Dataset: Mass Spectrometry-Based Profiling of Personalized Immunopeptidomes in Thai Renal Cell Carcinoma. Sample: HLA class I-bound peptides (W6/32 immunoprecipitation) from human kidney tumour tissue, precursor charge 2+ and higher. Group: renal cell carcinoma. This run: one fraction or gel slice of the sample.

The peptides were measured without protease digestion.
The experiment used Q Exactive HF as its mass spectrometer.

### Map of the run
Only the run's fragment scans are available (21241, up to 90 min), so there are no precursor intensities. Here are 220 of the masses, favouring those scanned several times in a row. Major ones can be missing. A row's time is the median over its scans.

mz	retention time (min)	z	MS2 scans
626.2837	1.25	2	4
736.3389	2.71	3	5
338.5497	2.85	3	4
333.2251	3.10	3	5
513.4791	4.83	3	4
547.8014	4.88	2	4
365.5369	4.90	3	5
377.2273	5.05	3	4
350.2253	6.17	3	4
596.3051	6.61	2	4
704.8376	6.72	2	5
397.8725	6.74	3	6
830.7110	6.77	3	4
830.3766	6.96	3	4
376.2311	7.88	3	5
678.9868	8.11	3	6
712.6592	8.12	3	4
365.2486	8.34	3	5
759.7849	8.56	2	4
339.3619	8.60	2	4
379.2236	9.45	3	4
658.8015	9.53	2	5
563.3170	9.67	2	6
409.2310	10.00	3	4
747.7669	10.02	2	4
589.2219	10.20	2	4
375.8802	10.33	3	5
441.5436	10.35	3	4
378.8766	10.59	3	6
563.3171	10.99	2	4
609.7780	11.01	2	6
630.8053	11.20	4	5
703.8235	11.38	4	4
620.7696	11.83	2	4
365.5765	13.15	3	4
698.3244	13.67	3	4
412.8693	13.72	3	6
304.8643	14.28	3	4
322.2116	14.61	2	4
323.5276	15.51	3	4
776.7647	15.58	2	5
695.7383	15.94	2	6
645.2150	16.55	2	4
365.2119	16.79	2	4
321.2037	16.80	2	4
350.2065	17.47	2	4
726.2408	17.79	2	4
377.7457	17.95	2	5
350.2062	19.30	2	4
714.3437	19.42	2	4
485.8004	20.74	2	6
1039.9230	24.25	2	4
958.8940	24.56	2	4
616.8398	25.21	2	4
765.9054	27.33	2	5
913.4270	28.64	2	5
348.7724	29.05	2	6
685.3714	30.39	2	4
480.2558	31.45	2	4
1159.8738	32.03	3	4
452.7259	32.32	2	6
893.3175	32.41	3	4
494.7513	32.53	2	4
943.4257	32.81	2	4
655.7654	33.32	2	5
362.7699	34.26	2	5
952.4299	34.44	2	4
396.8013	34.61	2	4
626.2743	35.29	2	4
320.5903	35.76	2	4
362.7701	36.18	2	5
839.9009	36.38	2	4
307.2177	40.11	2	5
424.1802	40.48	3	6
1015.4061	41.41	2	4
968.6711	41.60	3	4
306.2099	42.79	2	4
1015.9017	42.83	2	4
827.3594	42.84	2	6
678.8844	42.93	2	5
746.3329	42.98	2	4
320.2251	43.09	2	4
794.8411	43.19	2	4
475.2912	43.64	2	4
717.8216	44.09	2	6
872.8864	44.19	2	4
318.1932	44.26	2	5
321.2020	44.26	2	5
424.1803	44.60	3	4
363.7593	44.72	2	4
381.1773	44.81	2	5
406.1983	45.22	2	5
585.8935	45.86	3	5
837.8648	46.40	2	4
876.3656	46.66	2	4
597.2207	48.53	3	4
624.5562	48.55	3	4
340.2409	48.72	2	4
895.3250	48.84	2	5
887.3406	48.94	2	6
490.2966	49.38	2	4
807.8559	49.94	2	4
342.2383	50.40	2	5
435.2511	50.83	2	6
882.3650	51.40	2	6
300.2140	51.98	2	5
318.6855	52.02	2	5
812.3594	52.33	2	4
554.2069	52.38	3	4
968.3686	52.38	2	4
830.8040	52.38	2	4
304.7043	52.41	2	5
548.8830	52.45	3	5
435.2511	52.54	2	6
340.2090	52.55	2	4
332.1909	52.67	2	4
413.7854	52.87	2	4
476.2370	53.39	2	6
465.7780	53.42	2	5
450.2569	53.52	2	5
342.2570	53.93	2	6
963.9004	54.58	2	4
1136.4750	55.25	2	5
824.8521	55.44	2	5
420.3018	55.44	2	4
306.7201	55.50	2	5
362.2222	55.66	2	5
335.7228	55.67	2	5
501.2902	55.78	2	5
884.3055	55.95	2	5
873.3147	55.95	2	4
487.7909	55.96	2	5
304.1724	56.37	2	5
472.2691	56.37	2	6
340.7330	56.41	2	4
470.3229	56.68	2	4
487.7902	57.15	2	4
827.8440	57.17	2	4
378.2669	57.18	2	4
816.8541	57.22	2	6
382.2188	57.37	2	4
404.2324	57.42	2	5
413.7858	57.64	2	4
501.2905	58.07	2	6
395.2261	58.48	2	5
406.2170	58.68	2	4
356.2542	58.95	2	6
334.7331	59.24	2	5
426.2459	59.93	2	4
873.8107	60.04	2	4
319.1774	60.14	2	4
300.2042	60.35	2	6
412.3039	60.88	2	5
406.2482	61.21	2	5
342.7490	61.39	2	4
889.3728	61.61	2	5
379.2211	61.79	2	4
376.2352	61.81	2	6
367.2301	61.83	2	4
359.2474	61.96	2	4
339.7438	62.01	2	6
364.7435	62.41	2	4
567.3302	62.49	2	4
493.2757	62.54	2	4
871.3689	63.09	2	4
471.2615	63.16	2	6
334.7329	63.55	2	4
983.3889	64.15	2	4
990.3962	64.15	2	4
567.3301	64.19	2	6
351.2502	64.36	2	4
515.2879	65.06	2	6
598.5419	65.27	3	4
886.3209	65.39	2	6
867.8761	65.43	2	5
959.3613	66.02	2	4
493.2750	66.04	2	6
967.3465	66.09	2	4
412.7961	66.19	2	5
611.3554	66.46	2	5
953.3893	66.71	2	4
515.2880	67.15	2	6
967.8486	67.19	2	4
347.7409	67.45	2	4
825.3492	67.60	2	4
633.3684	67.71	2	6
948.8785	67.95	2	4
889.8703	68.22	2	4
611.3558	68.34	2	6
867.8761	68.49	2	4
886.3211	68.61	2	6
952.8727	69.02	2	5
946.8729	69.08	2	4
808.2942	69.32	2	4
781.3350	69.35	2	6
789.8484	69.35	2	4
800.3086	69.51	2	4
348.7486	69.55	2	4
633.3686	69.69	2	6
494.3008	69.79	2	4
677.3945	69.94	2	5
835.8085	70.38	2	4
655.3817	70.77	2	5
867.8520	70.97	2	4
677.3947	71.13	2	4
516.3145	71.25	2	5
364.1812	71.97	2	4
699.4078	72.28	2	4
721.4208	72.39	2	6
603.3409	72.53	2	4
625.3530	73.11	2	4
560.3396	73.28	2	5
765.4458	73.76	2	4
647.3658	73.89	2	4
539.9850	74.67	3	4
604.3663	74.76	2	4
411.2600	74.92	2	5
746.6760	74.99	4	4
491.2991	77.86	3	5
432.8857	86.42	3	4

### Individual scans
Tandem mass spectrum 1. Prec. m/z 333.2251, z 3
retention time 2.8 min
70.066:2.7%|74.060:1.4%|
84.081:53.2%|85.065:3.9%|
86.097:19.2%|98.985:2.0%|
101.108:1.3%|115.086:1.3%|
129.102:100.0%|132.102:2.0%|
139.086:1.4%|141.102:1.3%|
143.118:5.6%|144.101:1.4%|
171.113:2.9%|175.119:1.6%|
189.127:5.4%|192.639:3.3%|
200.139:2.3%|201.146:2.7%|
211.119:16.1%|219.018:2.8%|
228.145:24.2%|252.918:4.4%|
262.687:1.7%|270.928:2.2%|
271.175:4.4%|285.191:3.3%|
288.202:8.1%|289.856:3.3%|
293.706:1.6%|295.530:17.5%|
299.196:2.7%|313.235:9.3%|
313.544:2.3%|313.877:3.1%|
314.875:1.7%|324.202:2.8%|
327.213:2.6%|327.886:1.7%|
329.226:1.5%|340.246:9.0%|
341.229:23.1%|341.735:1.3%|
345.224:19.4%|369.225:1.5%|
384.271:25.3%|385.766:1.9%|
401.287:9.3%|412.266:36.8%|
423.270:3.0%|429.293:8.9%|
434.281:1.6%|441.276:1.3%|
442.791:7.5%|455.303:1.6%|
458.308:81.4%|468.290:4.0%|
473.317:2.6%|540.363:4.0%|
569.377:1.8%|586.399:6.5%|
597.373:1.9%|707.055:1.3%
Assigned peaks: 132.102 y1, 288.202 y2, 401.287 y3, 201.146 y3++, 458.308 y4, 586.399 y5, 293.706 y5++, 329.226 y6++, 385.766 y7++, 228.145 b2, 341.229 b3, 412.266 b4, 540.363 b5, 597.373 b6, 299.196 b6++, 271.175 y2-NH3, 441.276 y4-NH3, 569.377 y5-NH3, 285.191 y5-NH3++, 455.303 y8-NH3++, 211.119 b2-NH3, 324.202 b3-NH3, 313.235 a3, 384.271 a4, 143.118 internal-GL-CO, 171.113 internal-GL, 200.139 internal-AK, 327.213 internal-GLR, 84.081 imm. K-NH3, 86.097 imm. L/I, 101.108 imm. K
Assignment: ARIAKGLRL
How sure: 99%

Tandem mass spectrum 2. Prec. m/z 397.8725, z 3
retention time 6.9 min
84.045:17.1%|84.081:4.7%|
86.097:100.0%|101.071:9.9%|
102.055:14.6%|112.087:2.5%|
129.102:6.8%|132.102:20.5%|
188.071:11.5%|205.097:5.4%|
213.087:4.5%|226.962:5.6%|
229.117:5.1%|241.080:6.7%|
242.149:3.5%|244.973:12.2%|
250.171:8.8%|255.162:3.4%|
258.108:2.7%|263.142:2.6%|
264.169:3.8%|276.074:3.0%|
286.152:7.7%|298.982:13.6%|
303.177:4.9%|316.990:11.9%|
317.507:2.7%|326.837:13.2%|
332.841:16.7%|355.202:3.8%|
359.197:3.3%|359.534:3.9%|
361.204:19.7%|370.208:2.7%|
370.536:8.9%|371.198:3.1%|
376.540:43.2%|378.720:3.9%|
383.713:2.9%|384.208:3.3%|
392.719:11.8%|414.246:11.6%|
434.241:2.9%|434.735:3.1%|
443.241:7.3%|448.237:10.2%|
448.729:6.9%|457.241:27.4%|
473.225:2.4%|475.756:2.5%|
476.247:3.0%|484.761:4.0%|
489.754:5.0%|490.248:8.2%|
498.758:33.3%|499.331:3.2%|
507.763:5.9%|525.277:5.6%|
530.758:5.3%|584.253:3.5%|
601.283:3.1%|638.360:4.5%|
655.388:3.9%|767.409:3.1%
Assigned peaks: 132.102 y1, 286.152 b2, 414.246 b3, 264.169 b4++, 655.388 b5, 392.719 b6++, 457.241 b7++, 530.758 b8++, 473.225 y4-CH4SO, 601.283 y5-CH4SO, 255.162 b4-H2O++, 638.360 b5-NH3, 767.409 b6-NH3, 383.713 b6-H2O++, 384.208 b6-NH3++, 448.237 b7-H2O++, 448.729 b7-NH3++, 376.540 precursor-CH4SO+++, 84.045 imm. E-H2O, 84.081 imm. K-NH3, 86.097 imm. L/I, 101.071 imm. Q, 102.055 imm. E, 112.087 imm. R-NH3
Assignment: REKLQEEM[Oxidation]L
How sure: 99%

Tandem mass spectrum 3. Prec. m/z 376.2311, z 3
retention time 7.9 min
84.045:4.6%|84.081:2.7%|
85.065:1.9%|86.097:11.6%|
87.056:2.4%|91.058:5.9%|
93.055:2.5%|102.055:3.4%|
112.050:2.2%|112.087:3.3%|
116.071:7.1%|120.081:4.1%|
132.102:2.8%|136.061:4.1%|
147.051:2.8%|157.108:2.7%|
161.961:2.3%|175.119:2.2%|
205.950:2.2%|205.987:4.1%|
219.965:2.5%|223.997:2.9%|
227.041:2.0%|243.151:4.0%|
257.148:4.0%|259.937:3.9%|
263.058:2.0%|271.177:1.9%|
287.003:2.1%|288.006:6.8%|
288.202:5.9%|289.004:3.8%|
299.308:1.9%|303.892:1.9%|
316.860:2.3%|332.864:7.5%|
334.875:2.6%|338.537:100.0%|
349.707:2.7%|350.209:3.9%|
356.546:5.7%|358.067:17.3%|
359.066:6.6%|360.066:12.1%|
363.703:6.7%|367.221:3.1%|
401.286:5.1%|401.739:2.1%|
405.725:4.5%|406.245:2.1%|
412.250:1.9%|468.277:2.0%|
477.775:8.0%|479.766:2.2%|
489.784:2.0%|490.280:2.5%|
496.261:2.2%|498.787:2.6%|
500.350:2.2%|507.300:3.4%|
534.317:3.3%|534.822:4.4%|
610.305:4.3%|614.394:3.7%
Assigned peaks: 132.102 y1, 288.202 y2, 401.286 y3, 500.350 y4, 614.394 y5, 157.108 b2++, 257.148 b4++, 363.703 b6++, 271.177 y2-NH3, 367.221 b3-NH3, 496.261 b4-NH3, 610.305 b5-NH3, 489.784 b8-NH3++, 84.045 imm. E-H2O, 86.097 imm. L/I, 87.056 imm. N, 102.055 imm. E, 112.087 imm. R-NH3
Assignment: RRAENVLRL
How sure: 99%

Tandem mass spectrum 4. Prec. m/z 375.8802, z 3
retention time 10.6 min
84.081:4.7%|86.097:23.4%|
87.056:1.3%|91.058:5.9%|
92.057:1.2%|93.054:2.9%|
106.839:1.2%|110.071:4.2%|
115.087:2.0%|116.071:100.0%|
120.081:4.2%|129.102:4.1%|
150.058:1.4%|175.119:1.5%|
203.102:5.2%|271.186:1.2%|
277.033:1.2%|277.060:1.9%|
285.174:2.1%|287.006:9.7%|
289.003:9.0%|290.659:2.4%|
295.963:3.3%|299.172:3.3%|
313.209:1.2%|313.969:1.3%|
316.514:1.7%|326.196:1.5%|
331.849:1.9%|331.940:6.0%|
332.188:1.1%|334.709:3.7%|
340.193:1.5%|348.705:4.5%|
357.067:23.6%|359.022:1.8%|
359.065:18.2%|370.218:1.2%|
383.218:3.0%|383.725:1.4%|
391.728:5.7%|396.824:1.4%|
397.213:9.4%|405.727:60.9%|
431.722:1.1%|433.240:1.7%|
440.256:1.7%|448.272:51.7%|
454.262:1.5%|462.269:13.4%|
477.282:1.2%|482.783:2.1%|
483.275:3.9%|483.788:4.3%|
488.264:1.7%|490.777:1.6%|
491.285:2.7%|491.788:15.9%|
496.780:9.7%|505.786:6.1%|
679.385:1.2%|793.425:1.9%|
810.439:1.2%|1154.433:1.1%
Assigned peaks: 116.071 y1, 203.102 y2, 313.209 b2, 299.172 b4++, 348.705 b5++, 810.439 b6, 405.727 b6++, 462.269 b7++, 505.786 b8++, 433.240 b3-NH3, 290.659 b4-NH3++, 340.193 b5-NH3++, 793.425 b6-NH3, 397.213 b6-NH3++, 496.780 b8-H2O++, 86.097 imm. L/I, 87.056 imm. N, 110.071 imm. H, 120.081 imm. F
Assignment: RRHFVNLSP
How sure: 99%

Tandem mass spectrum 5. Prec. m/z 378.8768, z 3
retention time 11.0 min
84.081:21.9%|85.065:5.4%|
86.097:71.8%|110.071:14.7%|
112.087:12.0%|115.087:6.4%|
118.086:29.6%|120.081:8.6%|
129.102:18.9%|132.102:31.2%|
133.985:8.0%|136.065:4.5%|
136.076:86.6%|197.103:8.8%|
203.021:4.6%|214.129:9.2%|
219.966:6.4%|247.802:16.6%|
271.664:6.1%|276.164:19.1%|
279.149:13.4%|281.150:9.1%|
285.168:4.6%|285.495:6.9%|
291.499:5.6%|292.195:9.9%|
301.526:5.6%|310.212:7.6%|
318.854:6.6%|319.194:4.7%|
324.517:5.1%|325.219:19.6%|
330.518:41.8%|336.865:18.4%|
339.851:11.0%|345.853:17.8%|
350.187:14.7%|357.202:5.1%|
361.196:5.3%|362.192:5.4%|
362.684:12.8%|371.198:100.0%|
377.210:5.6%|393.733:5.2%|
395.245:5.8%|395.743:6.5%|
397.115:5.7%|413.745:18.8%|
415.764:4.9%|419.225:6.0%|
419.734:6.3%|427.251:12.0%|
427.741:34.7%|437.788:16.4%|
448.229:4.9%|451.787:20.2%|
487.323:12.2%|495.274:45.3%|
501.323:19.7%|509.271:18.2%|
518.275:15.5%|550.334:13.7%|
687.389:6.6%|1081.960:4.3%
Assigned peaks: 118.086 y1, 281.150 y2, 550.334 y4, 687.389 y5, 214.129 b2, 361.196 b3, 448.229 b4, 371.198 b6++, 427.741 b7++, 509.271 b8++, 197.103 b2-NH3, 362.192 b6-H2O++, 362.684 b6-NH3++, 419.225 b7-NH3++, 86.097 imm. L/I, 110.071 imm. H, 112.087 imm. R-NH3, 120.081 imm. F, 136.076 imm. Y
Assignment: GRFSHRIYV
How sure: 99%

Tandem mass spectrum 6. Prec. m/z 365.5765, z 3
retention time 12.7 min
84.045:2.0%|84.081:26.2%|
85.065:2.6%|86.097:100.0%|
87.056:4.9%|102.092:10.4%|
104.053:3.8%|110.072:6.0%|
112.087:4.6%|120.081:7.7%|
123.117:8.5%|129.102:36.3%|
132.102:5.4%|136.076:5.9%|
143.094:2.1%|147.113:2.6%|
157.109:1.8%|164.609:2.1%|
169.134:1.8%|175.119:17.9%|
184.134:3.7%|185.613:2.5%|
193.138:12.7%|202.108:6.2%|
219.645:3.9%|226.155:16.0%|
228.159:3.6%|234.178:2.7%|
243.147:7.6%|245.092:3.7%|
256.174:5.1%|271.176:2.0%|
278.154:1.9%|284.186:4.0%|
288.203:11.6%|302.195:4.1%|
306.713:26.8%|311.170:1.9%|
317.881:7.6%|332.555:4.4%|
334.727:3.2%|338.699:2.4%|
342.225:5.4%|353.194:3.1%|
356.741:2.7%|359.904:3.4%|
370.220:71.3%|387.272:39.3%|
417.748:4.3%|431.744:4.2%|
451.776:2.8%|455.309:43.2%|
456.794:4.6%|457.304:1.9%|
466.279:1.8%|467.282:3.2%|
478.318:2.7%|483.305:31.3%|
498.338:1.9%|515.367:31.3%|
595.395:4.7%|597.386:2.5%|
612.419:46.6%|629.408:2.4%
Assigned peaks: 175.119 y1, 288.203 y2, 387.272 y3, 515.367 y4, 612.419 y5, 306.713 y5++, 256.174 b2, 370.220 b3, 185.613 b3++, 483.305 b4, 157.109 y1-H2O, 271.176 y2-NH3, 498.338 y4-NH3, 595.395 y5-NH3, 353.194 b3-NH3, 466.279 b4-NH3, 342.225 a3, 455.309 a4, 359.904 precursor-NH3+++, 226.155 internal-PK, 84.081 imm. K-NH3, 86.097 imm. L/I, 87.056 imm. N, 112.087 imm. R-NH3
Assignment: RVNIPKVLR
How sure: 99%

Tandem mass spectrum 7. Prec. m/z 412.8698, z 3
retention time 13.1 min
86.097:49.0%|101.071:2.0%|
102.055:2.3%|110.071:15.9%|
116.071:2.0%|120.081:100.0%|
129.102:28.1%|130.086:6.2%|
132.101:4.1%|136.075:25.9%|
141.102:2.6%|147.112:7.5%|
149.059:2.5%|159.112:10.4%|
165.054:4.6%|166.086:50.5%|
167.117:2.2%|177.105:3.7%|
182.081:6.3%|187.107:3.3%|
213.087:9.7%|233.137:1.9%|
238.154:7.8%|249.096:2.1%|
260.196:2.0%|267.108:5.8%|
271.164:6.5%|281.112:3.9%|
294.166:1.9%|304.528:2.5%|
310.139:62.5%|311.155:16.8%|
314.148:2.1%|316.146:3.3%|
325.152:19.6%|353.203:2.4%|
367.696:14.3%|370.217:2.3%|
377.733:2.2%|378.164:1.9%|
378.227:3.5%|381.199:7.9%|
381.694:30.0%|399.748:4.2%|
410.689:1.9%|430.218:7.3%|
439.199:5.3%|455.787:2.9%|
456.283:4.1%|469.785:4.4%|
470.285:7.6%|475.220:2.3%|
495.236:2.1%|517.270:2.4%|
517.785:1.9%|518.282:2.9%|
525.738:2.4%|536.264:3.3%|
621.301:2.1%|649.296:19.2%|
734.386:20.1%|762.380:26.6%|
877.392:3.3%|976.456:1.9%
Assigned peaks: 166.086 y1, 281.112 y2, 378.164 y3, 475.220 y4, 294.166 b2, 649.296 b5, 325.152 b5++, 762.380 b6, 381.694 b6++, 430.218 b7++, 536.264 b9++, 316.146 b5-H2O++, 621.301 a5, 734.386 a6, 213.087 internal-PD, 310.139 internal-PPD, 86.097 imm. L/I, 110.071 imm. H, 120.081 imm. F
Assignment: HRMSHLPPDF
How sure: 99%

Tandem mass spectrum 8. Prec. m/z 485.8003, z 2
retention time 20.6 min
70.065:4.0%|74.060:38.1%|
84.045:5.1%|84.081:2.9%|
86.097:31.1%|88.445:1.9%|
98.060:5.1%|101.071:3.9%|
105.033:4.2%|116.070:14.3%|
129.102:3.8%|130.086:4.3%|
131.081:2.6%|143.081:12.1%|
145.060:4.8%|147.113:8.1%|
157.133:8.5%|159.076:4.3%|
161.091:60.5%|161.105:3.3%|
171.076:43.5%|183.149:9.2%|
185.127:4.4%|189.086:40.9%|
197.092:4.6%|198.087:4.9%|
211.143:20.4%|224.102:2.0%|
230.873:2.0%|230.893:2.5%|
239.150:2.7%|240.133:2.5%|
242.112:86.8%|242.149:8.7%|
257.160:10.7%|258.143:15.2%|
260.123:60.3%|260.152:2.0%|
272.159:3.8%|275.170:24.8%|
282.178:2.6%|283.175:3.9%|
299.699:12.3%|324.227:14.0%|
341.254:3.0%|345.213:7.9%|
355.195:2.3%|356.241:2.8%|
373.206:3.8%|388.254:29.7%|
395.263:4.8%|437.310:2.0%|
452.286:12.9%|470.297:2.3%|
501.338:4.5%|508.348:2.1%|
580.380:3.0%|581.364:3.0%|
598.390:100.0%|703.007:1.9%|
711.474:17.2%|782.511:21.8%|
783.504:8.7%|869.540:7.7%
Assigned peaks: 147.113 y1, 275.170 y2, 388.254 y3, 501.338 y4, 598.390 y5, 299.699 y5++, 711.474 y6, 356.241 y6++, 782.511 y7, 869.540 y8, 189.086 b2, 260.123 b3, 373.206 b4, 129.102 y1-H2O, 130.086 y1-NH3, 257.160 y2-H2O, 258.143 y2-NH3, 581.364 y5-NH3, 171.076 b2-H2O, 242.112 b3-H2O, 355.195 b4-H2O, 74.060 a1, 161.091 a2, 345.213 a4, 131.081 internal-SA-CO, 157.133 internal-AL-CO, 159.076 internal-SA, 183.149 internal-LP-CO, 185.127 internal-AL, 211.143 internal-LP, 242.149 internal-IQ, 272.159 internal-SAL, 282.178 internal-ALP, 324.227 internal-LPI, 395.263 internal-ALPI, 437.310 internal-LPII, 452.286 internal-PIIQ, 70.065 imm. P, 84.045 imm. Q-NH3, 84.081 imm. K-NH3, 86.097 imm. L/I, 101.071 imm. Q
Assignment: TSALPIIQK
How sure: 99%

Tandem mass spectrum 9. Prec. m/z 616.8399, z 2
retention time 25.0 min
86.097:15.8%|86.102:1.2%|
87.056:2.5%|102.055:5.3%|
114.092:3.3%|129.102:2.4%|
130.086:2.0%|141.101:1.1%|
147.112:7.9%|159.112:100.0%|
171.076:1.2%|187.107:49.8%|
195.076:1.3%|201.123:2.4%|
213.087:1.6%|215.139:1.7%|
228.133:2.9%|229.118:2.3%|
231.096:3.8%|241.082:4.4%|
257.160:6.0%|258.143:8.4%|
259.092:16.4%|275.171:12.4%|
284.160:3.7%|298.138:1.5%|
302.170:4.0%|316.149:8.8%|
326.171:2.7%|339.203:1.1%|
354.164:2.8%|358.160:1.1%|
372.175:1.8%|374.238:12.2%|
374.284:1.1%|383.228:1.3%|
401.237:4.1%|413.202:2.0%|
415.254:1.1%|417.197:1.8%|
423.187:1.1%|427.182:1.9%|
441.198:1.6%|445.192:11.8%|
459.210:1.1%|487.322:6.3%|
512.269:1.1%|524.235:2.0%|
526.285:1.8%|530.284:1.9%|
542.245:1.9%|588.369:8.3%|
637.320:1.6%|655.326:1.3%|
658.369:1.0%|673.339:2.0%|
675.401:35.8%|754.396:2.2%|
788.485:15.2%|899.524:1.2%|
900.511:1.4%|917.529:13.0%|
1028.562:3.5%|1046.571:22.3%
Assigned peaks: 147.112 y1, 275.171 y2, 374.238 y3, 487.322 y4, 588.369 y5, 675.401 y6, 788.485 y7, 917.529 y8, 1046.571 y9, 187.107 b2, 316.149 b3, 445.192 b4, 129.102 y1-H2O, 130.086 y1-NH3, 257.160 y2-H2O, 258.143 y2-NH3, 658.369 y6-NH3, 899.524 y8-H2O, 1028.562 y9-H2O, 298.138 b3-H2O, 427.182 b4-H2O, 159.112 a2, 417.197 a4, 201.123 internal-IS, 215.139 internal-TL, 228.133 internal-VQ, 229.118 internal-VE, 231.096 internal-EE-CO, 241.082 internal-EE-H2O, 259.092 internal-EE, 284.160 internal-IST-H2O, 302.170 internal-IST, 354.164 internal-EEI-H2O, 358.160 internal-VEE, 372.175 internal-EEI, 401.237 internal-STLV, 415.254 internal-ISTL, 459.210 internal-EEIS, 86.097 imm. L/I, 102.055 imm. E
Assignment: SVEEISTLVQK
How sure: 99%

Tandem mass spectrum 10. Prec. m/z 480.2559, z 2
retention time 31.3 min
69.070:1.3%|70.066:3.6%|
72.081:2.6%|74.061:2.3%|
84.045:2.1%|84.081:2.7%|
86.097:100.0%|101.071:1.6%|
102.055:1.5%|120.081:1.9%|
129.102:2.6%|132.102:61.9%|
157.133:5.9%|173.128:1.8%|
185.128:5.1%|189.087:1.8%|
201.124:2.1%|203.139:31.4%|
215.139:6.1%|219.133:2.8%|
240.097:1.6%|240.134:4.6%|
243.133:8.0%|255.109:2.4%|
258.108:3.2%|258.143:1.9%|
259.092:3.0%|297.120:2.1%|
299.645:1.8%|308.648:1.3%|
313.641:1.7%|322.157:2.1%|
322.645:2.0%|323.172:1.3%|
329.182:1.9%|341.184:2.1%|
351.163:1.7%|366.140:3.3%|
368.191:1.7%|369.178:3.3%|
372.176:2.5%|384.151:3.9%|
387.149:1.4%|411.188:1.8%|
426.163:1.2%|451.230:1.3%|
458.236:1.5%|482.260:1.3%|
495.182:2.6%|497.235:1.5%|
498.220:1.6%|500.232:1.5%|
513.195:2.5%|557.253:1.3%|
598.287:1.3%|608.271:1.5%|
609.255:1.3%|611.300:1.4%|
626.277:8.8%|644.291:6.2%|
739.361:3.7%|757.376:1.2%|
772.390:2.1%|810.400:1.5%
Assigned peaks: 132.102 y1, 203.139 y2, 243.133 b2, 372.176 b3, 500.232 b4, 557.253 b5, 644.291 b6, 757.376 b7, 185.128 y2-H2O, 626.277 b6-H2O, 739.361 b7-H2O, 810.400 b8-H2O, 215.139 a2, 173.128 internal-SI-CO, 201.124 internal-SI, 240.097 internal-EQ-H2O, 240.134 internal-GSI-H2O, 258.108 internal-EQ, 258.143 internal-GSI, 259.092 internal-EE, 329.182 internal-GSIA, 387.149 internal-EEQ, 84.045 imm. E-H2O, 86.097 imm. L/I, 101.071 imm. Q, 102.055 imm. E
Assignment: LEEQGSIAL
How sure: 99%

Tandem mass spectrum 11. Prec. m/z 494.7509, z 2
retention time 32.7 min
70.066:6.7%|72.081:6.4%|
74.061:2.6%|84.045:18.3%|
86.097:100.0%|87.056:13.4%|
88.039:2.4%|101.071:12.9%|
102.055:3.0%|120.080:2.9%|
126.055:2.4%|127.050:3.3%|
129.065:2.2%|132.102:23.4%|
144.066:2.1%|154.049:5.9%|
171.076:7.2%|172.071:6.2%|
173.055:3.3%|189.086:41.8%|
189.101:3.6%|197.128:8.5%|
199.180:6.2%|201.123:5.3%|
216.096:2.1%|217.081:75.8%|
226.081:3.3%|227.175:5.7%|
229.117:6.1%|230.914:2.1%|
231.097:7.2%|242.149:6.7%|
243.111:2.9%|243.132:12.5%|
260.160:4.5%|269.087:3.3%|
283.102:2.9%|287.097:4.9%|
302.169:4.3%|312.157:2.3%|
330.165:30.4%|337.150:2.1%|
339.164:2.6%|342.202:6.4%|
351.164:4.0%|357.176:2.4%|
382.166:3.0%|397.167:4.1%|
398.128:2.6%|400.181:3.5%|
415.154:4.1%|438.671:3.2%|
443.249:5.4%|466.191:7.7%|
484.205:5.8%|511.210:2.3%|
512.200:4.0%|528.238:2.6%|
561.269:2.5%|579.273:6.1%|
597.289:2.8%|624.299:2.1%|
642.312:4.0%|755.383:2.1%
Assigned peaks: 132.102 y1, 260.160 y2, 217.081 b2, 330.165 b3, 443.249 b4, 242.149 y2-H2O, 243.132 y2-NH3, 357.176 y3-NH3, 528.238 y5-H2O, 642.312 y6-NH3, 312.157 b3-H2O, 597.289 b6-H2O, 189.086 a2, 302.169 a3, 172.071 internal-GN, 173.055 internal-DG, 199.180 internal-IL-CO, 201.123 internal-LD-CO, 227.175 internal-IL, 229.117 internal-LD, 243.111 internal-NQ, 287.097 internal-DGN, 342.202 internal-ILD, 400.181 internal-LDGN, 415.154 internal-DGNQ, 84.045 imm. E-H2O, 86.097 imm. L/I, 87.056 imm. N, 88.039 imm. D, 101.071 imm. Q, 102.055 imm. E
Assignment: SEILDGNQL
How sure: 99%

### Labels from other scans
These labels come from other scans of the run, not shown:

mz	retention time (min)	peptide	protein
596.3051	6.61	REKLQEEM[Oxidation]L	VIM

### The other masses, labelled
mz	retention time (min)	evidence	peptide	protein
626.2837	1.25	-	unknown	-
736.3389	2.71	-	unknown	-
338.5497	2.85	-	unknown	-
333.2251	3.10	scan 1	ARIAKGLRL	RPL29
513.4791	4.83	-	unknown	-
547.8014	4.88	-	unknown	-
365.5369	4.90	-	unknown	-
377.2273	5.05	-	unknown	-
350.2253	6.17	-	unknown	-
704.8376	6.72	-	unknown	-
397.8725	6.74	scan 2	REKLQEEM[Oxidation]L	VIM
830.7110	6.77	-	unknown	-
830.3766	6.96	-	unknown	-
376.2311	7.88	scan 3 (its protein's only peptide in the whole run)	RRAENVLRL	RASAL2 (rests on one peptide)
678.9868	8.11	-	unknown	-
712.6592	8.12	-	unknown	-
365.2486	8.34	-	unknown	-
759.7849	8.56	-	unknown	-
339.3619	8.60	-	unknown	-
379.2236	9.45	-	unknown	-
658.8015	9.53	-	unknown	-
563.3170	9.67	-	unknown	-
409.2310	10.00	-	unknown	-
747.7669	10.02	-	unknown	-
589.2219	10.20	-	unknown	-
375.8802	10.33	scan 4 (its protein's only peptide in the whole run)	RRHFVNLSP	CD163 (rests on one peptide)
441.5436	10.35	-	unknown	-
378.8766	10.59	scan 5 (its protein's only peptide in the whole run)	GRFSHRIYV	STT3A (rests on one peptide)
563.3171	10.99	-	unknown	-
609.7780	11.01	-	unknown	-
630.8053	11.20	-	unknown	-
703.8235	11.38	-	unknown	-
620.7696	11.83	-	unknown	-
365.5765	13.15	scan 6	RVNIPKVLR	CLTC (or a close relative)
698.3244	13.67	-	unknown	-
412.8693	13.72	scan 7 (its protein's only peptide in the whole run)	HRMSHLPPDF	VPS28 (rests on one peptide)
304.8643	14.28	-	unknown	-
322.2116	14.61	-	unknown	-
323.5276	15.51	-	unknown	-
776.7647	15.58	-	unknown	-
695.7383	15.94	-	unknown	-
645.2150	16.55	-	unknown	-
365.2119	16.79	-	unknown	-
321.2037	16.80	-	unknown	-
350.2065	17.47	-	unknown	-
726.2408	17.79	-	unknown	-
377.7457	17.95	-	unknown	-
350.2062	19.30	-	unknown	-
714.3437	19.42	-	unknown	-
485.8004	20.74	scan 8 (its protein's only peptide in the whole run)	TSALPIIQK	PLIN2 (rests on one peptide)
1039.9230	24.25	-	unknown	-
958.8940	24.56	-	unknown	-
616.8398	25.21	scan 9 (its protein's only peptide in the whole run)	SVEEISTLVQK	MRPL43 (rests on one peptide)
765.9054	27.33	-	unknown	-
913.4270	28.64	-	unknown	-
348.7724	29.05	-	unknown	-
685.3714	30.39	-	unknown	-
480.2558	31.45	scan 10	LEEQGSIAL	SPTAN1
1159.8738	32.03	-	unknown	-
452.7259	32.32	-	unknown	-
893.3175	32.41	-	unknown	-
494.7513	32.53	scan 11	SEILDGNQL	CSDE1
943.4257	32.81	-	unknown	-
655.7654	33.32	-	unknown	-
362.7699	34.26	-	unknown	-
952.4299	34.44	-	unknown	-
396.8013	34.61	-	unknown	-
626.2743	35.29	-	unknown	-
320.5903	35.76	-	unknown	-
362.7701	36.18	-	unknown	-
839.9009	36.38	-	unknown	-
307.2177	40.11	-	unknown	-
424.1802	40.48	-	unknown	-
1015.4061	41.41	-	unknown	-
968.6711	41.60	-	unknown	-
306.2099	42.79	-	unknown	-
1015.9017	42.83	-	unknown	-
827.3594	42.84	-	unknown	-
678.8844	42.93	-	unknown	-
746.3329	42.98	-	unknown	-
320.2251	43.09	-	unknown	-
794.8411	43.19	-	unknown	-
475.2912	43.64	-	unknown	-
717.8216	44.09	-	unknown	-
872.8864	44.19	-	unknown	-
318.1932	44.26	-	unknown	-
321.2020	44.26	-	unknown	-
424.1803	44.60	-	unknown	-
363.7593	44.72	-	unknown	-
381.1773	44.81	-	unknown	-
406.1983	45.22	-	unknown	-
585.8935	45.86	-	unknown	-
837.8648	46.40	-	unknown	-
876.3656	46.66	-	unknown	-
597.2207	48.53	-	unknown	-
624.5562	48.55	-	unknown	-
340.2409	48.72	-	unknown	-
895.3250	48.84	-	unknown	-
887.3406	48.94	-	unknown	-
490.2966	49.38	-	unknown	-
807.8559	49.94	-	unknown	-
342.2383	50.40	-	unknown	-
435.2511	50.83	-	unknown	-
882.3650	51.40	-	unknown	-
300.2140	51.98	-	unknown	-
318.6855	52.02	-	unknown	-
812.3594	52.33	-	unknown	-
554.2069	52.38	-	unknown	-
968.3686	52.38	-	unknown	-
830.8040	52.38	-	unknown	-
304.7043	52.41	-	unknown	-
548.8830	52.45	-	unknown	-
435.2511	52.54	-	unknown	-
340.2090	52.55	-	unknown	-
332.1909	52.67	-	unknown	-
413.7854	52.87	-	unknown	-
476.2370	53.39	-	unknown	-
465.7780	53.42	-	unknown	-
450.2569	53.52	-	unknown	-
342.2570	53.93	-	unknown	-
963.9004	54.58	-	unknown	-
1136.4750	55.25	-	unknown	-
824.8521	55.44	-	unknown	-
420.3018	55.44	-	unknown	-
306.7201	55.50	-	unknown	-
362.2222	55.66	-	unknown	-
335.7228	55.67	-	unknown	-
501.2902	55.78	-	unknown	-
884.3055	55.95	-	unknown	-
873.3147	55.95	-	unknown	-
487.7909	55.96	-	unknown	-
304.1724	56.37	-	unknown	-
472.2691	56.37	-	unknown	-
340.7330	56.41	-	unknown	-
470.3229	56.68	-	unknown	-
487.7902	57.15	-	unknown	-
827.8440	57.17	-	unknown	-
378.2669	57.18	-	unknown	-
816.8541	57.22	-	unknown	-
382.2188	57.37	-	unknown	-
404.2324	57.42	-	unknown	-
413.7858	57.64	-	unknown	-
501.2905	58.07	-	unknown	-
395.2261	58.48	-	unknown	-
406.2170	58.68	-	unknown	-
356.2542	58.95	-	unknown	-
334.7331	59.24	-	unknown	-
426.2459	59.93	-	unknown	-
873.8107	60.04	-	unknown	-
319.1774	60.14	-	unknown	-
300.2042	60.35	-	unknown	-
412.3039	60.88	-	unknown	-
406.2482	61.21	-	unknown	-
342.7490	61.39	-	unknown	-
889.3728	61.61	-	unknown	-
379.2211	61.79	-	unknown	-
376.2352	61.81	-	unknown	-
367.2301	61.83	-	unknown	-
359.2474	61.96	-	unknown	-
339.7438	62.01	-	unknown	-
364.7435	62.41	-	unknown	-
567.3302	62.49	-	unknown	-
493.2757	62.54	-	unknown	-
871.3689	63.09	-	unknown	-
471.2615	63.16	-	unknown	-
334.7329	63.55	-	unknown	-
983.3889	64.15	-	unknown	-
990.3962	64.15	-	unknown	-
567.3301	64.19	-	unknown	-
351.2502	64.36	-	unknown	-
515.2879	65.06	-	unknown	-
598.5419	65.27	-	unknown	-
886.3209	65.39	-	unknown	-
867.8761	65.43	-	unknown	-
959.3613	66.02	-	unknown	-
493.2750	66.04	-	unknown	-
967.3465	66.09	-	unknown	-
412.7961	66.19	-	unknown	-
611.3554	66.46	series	likely an ethoxylated polymer, one of a series 44.026 Da apart in neutral mass	-
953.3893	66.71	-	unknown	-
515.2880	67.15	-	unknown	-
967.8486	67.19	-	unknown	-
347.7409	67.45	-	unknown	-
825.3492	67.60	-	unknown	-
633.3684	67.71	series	likely an ethoxylated polymer, one of a series 44.026 Da apart in neutral mass	-
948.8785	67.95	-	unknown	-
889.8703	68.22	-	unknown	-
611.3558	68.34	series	likely an ethoxylated polymer, one of a series 44.026 Da apart in neutral mass	-
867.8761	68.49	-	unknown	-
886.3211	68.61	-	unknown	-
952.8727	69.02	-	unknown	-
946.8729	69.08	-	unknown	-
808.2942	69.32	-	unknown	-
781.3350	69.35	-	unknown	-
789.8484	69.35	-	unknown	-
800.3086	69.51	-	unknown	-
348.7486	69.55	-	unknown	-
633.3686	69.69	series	likely an ethoxylated polymer, one of a series 44.026 Da apart in neutral mass	-
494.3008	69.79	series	likely an ethoxylated polymer, one of a series 44.026 Da apart in neutral mass	-
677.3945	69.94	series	likely an ethoxylated polymer, one of a series 44.026 Da apart in neutral mass	-
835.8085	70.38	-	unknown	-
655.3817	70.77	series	likely an ethoxylated polymer, one of a series 44.026 Da apart in neutral mass	-
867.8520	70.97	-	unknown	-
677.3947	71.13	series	likely an ethoxylated polymer, one of a series 44.026 Da apart in neutral mass	-
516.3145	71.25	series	likely an ethoxylated polymer, one of a series 44.026 Da apart in neutral mass	-
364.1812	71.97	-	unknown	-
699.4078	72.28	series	likely an ethoxylated polymer, one of a series 44.026 Da apart in neutral mass	-
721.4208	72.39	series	likely an ethoxylated polymer, one of a series 44.026 Da apart in neutral mass	-
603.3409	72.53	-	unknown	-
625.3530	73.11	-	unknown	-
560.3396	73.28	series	likely an ethoxylated polymer, one of a series 44.026 Da apart in neutral mass	-
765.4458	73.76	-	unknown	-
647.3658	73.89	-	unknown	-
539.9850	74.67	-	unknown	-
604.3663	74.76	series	likely an ethoxylated polymer, one of a series 44.026 Da apart in neutral mass	-
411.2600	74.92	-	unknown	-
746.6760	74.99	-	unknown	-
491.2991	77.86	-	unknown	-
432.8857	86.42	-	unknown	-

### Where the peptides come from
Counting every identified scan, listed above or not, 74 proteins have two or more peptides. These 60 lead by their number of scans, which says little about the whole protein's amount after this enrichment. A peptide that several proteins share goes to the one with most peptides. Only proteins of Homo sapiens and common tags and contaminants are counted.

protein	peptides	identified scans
Vimentin (VIM, P08670)	6	19
Large ribosomal subunit protein eL29 (RPL29, P47914)	3	7
Clathrin heavy chain 1 (CLTC, Q00610)	3	7
Myosin-9 (MYH9, P35579)	5	6
Basement membrane-specific heparan sulfate proteoglycan core protein (HSPG2, P98160)	5	5
Spectrin beta chain, non-erythrocytic 1 (SPTBN1, Q01082)	4	5
Nesprin-2 (SYNE2, Q8WXH0)	4	5
Septin-2 (SEPTIN2, Q15019)	3	5
Cytoplasmic dynein 1 heavy chain 1 (DYNC1H1, Q14204)	3	5
Talin-1 (TLN1, Q9Y490)	3	5
Fructose-bisphosphate aldolase A (ALDOA, P04075)	3	4
Immunoglobulin gamma-1 heavy chain (P0DOX5)	3	4
Fibrinogen gamma chain (FGG, P02679)	3	4
Lon protease homolog 2, peroxisomal (LONP2, Q86WA8)	3	4
Complement C3 (C3, Q2UVX4, Bos taurus), a common contaminant	3	4
Heat shock protein HSP 90-alpha (HSP90AA1, P07900)	2	4
Small ribosomal subunit protein uS14 (RPS29, P62273)	2	4
Thioredoxin-interacting protein (TXNIP, Q9H3M7)	2	4
Eukaryotic translation initiation factor 3 subunit H (EIF3H, O15372)	2	4
NADH dehydrogenase [ubiquinone] 1 subunit C2 (NDUFC2, O95298)	2	4
Poly [ADP-ribose] polymerase tankyrase-1 (TNKS, O95271)	3	3
Histone H1.4 (H1-4, P10412) (or a close relative)	3	3
A-kinase anchor protein 12 (AKAP12, Q02952)	3	3
Cell cycle and apoptosis regulator protein 2 (CCAR2, Q8N163)	3	3
Large ribosomal subunit protein eL13 (RPL13, P26373)	3	3
Spectrin alpha chain, non-erythrocytic 1 (SPTAN1, Q13813)	3	3
Collagen alpha-2(VI) chain (COL6A2, P12110)	2	3
Histone H2B type 1-J (H2BC11, P06899) (or a close relative)	2	3
Trafficking protein particle complex subunit 5 (TRAPPC5, Q8IUR0)	2	3
EH domain-containing protein 2 (EHD2, Q9NZN4)	2	3
Histone H2AX (H2AX, P16104) (or a close relative)	2	3
Moesin (MSN, P26038)	2	3
Nucleolin (NCL, P19338)	2	3
KH domain-containing RNA-binding protein QKI (QKI, Q96PU8)	2	3
Derlin-1 (DERL1, Q9BUN8)	2	3
Short-chain dehydrogenase/reductase 3 (DHRS3, O75911)	2	3
E3 ubiquitin-protein ligase HUWE1 (HUWE1, Q7Z6Z7)	2	3
Apoptosis inhibitor 5 (API5, Q9BZZ5)	2	2
Cold shock domain-containing protein E1 (CSDE1, O75534)	2	2
DNA damage-binding protein 1 (DDB1, Q16531)	2	2
Eukaryotic translation initiation factor 3 subunit C-like protein (EIF3CL, B5ME19) (or a close relative)	2	2
Sterile alpha motif domain-containing protein 9-like (SAMD9L, Q8IVG5)	2	2
Sterol regulatory element-binding protein 2 (SREBF2, Q12772)	2	2
Heterogeneous nuclear ribonucleoprotein H (HNRNPH1, P31943)	2	2
Amino acid transporter heavy chain SLC3A1 (SLC3A1, Q07837)	2	2
Probable ATP-dependent RNA helicase DDX6 (DDX6, P26196)	2	2
Pyrin and HIN domain-containing protein 1 (PYHIN1, Q6K0P9) (or a close relative)	2	2
Sialoadhesin (SIGLEC1, Q9BZZ2)	2	2
Beta-2-microglobulin (B2M, P61769)	2	2
Exocyst complex component 1 (EXOC1, Q9NV70)	2	2
Heat shock protein HSP 90-beta (HSP90AB1, P08238) (or a close relative)	2	2
Laminin subunit beta-2 (LAMB2, P55268)	2	2
Albumin (ALB, P02768)	2	2
Unconventional myosin-XVIIIa (MYO18A, Q92614)	2	2
Protein numb homolog (NUMB, P49757)	2	2
Serine/threonine-protein kinase PLK2 (PLK2, Q9NYY3)	2	2
Tensin-1 (TNS1, Q9HBL0)	2	2
E3 ubiquitin-protein ligase HERC2 (HERC2, O95714)	2	2
Keratin, type I cytoskeletal 18 (KRT18, P05783)	2	2
Prelamin-A/C (LMNA, P02545)	2	2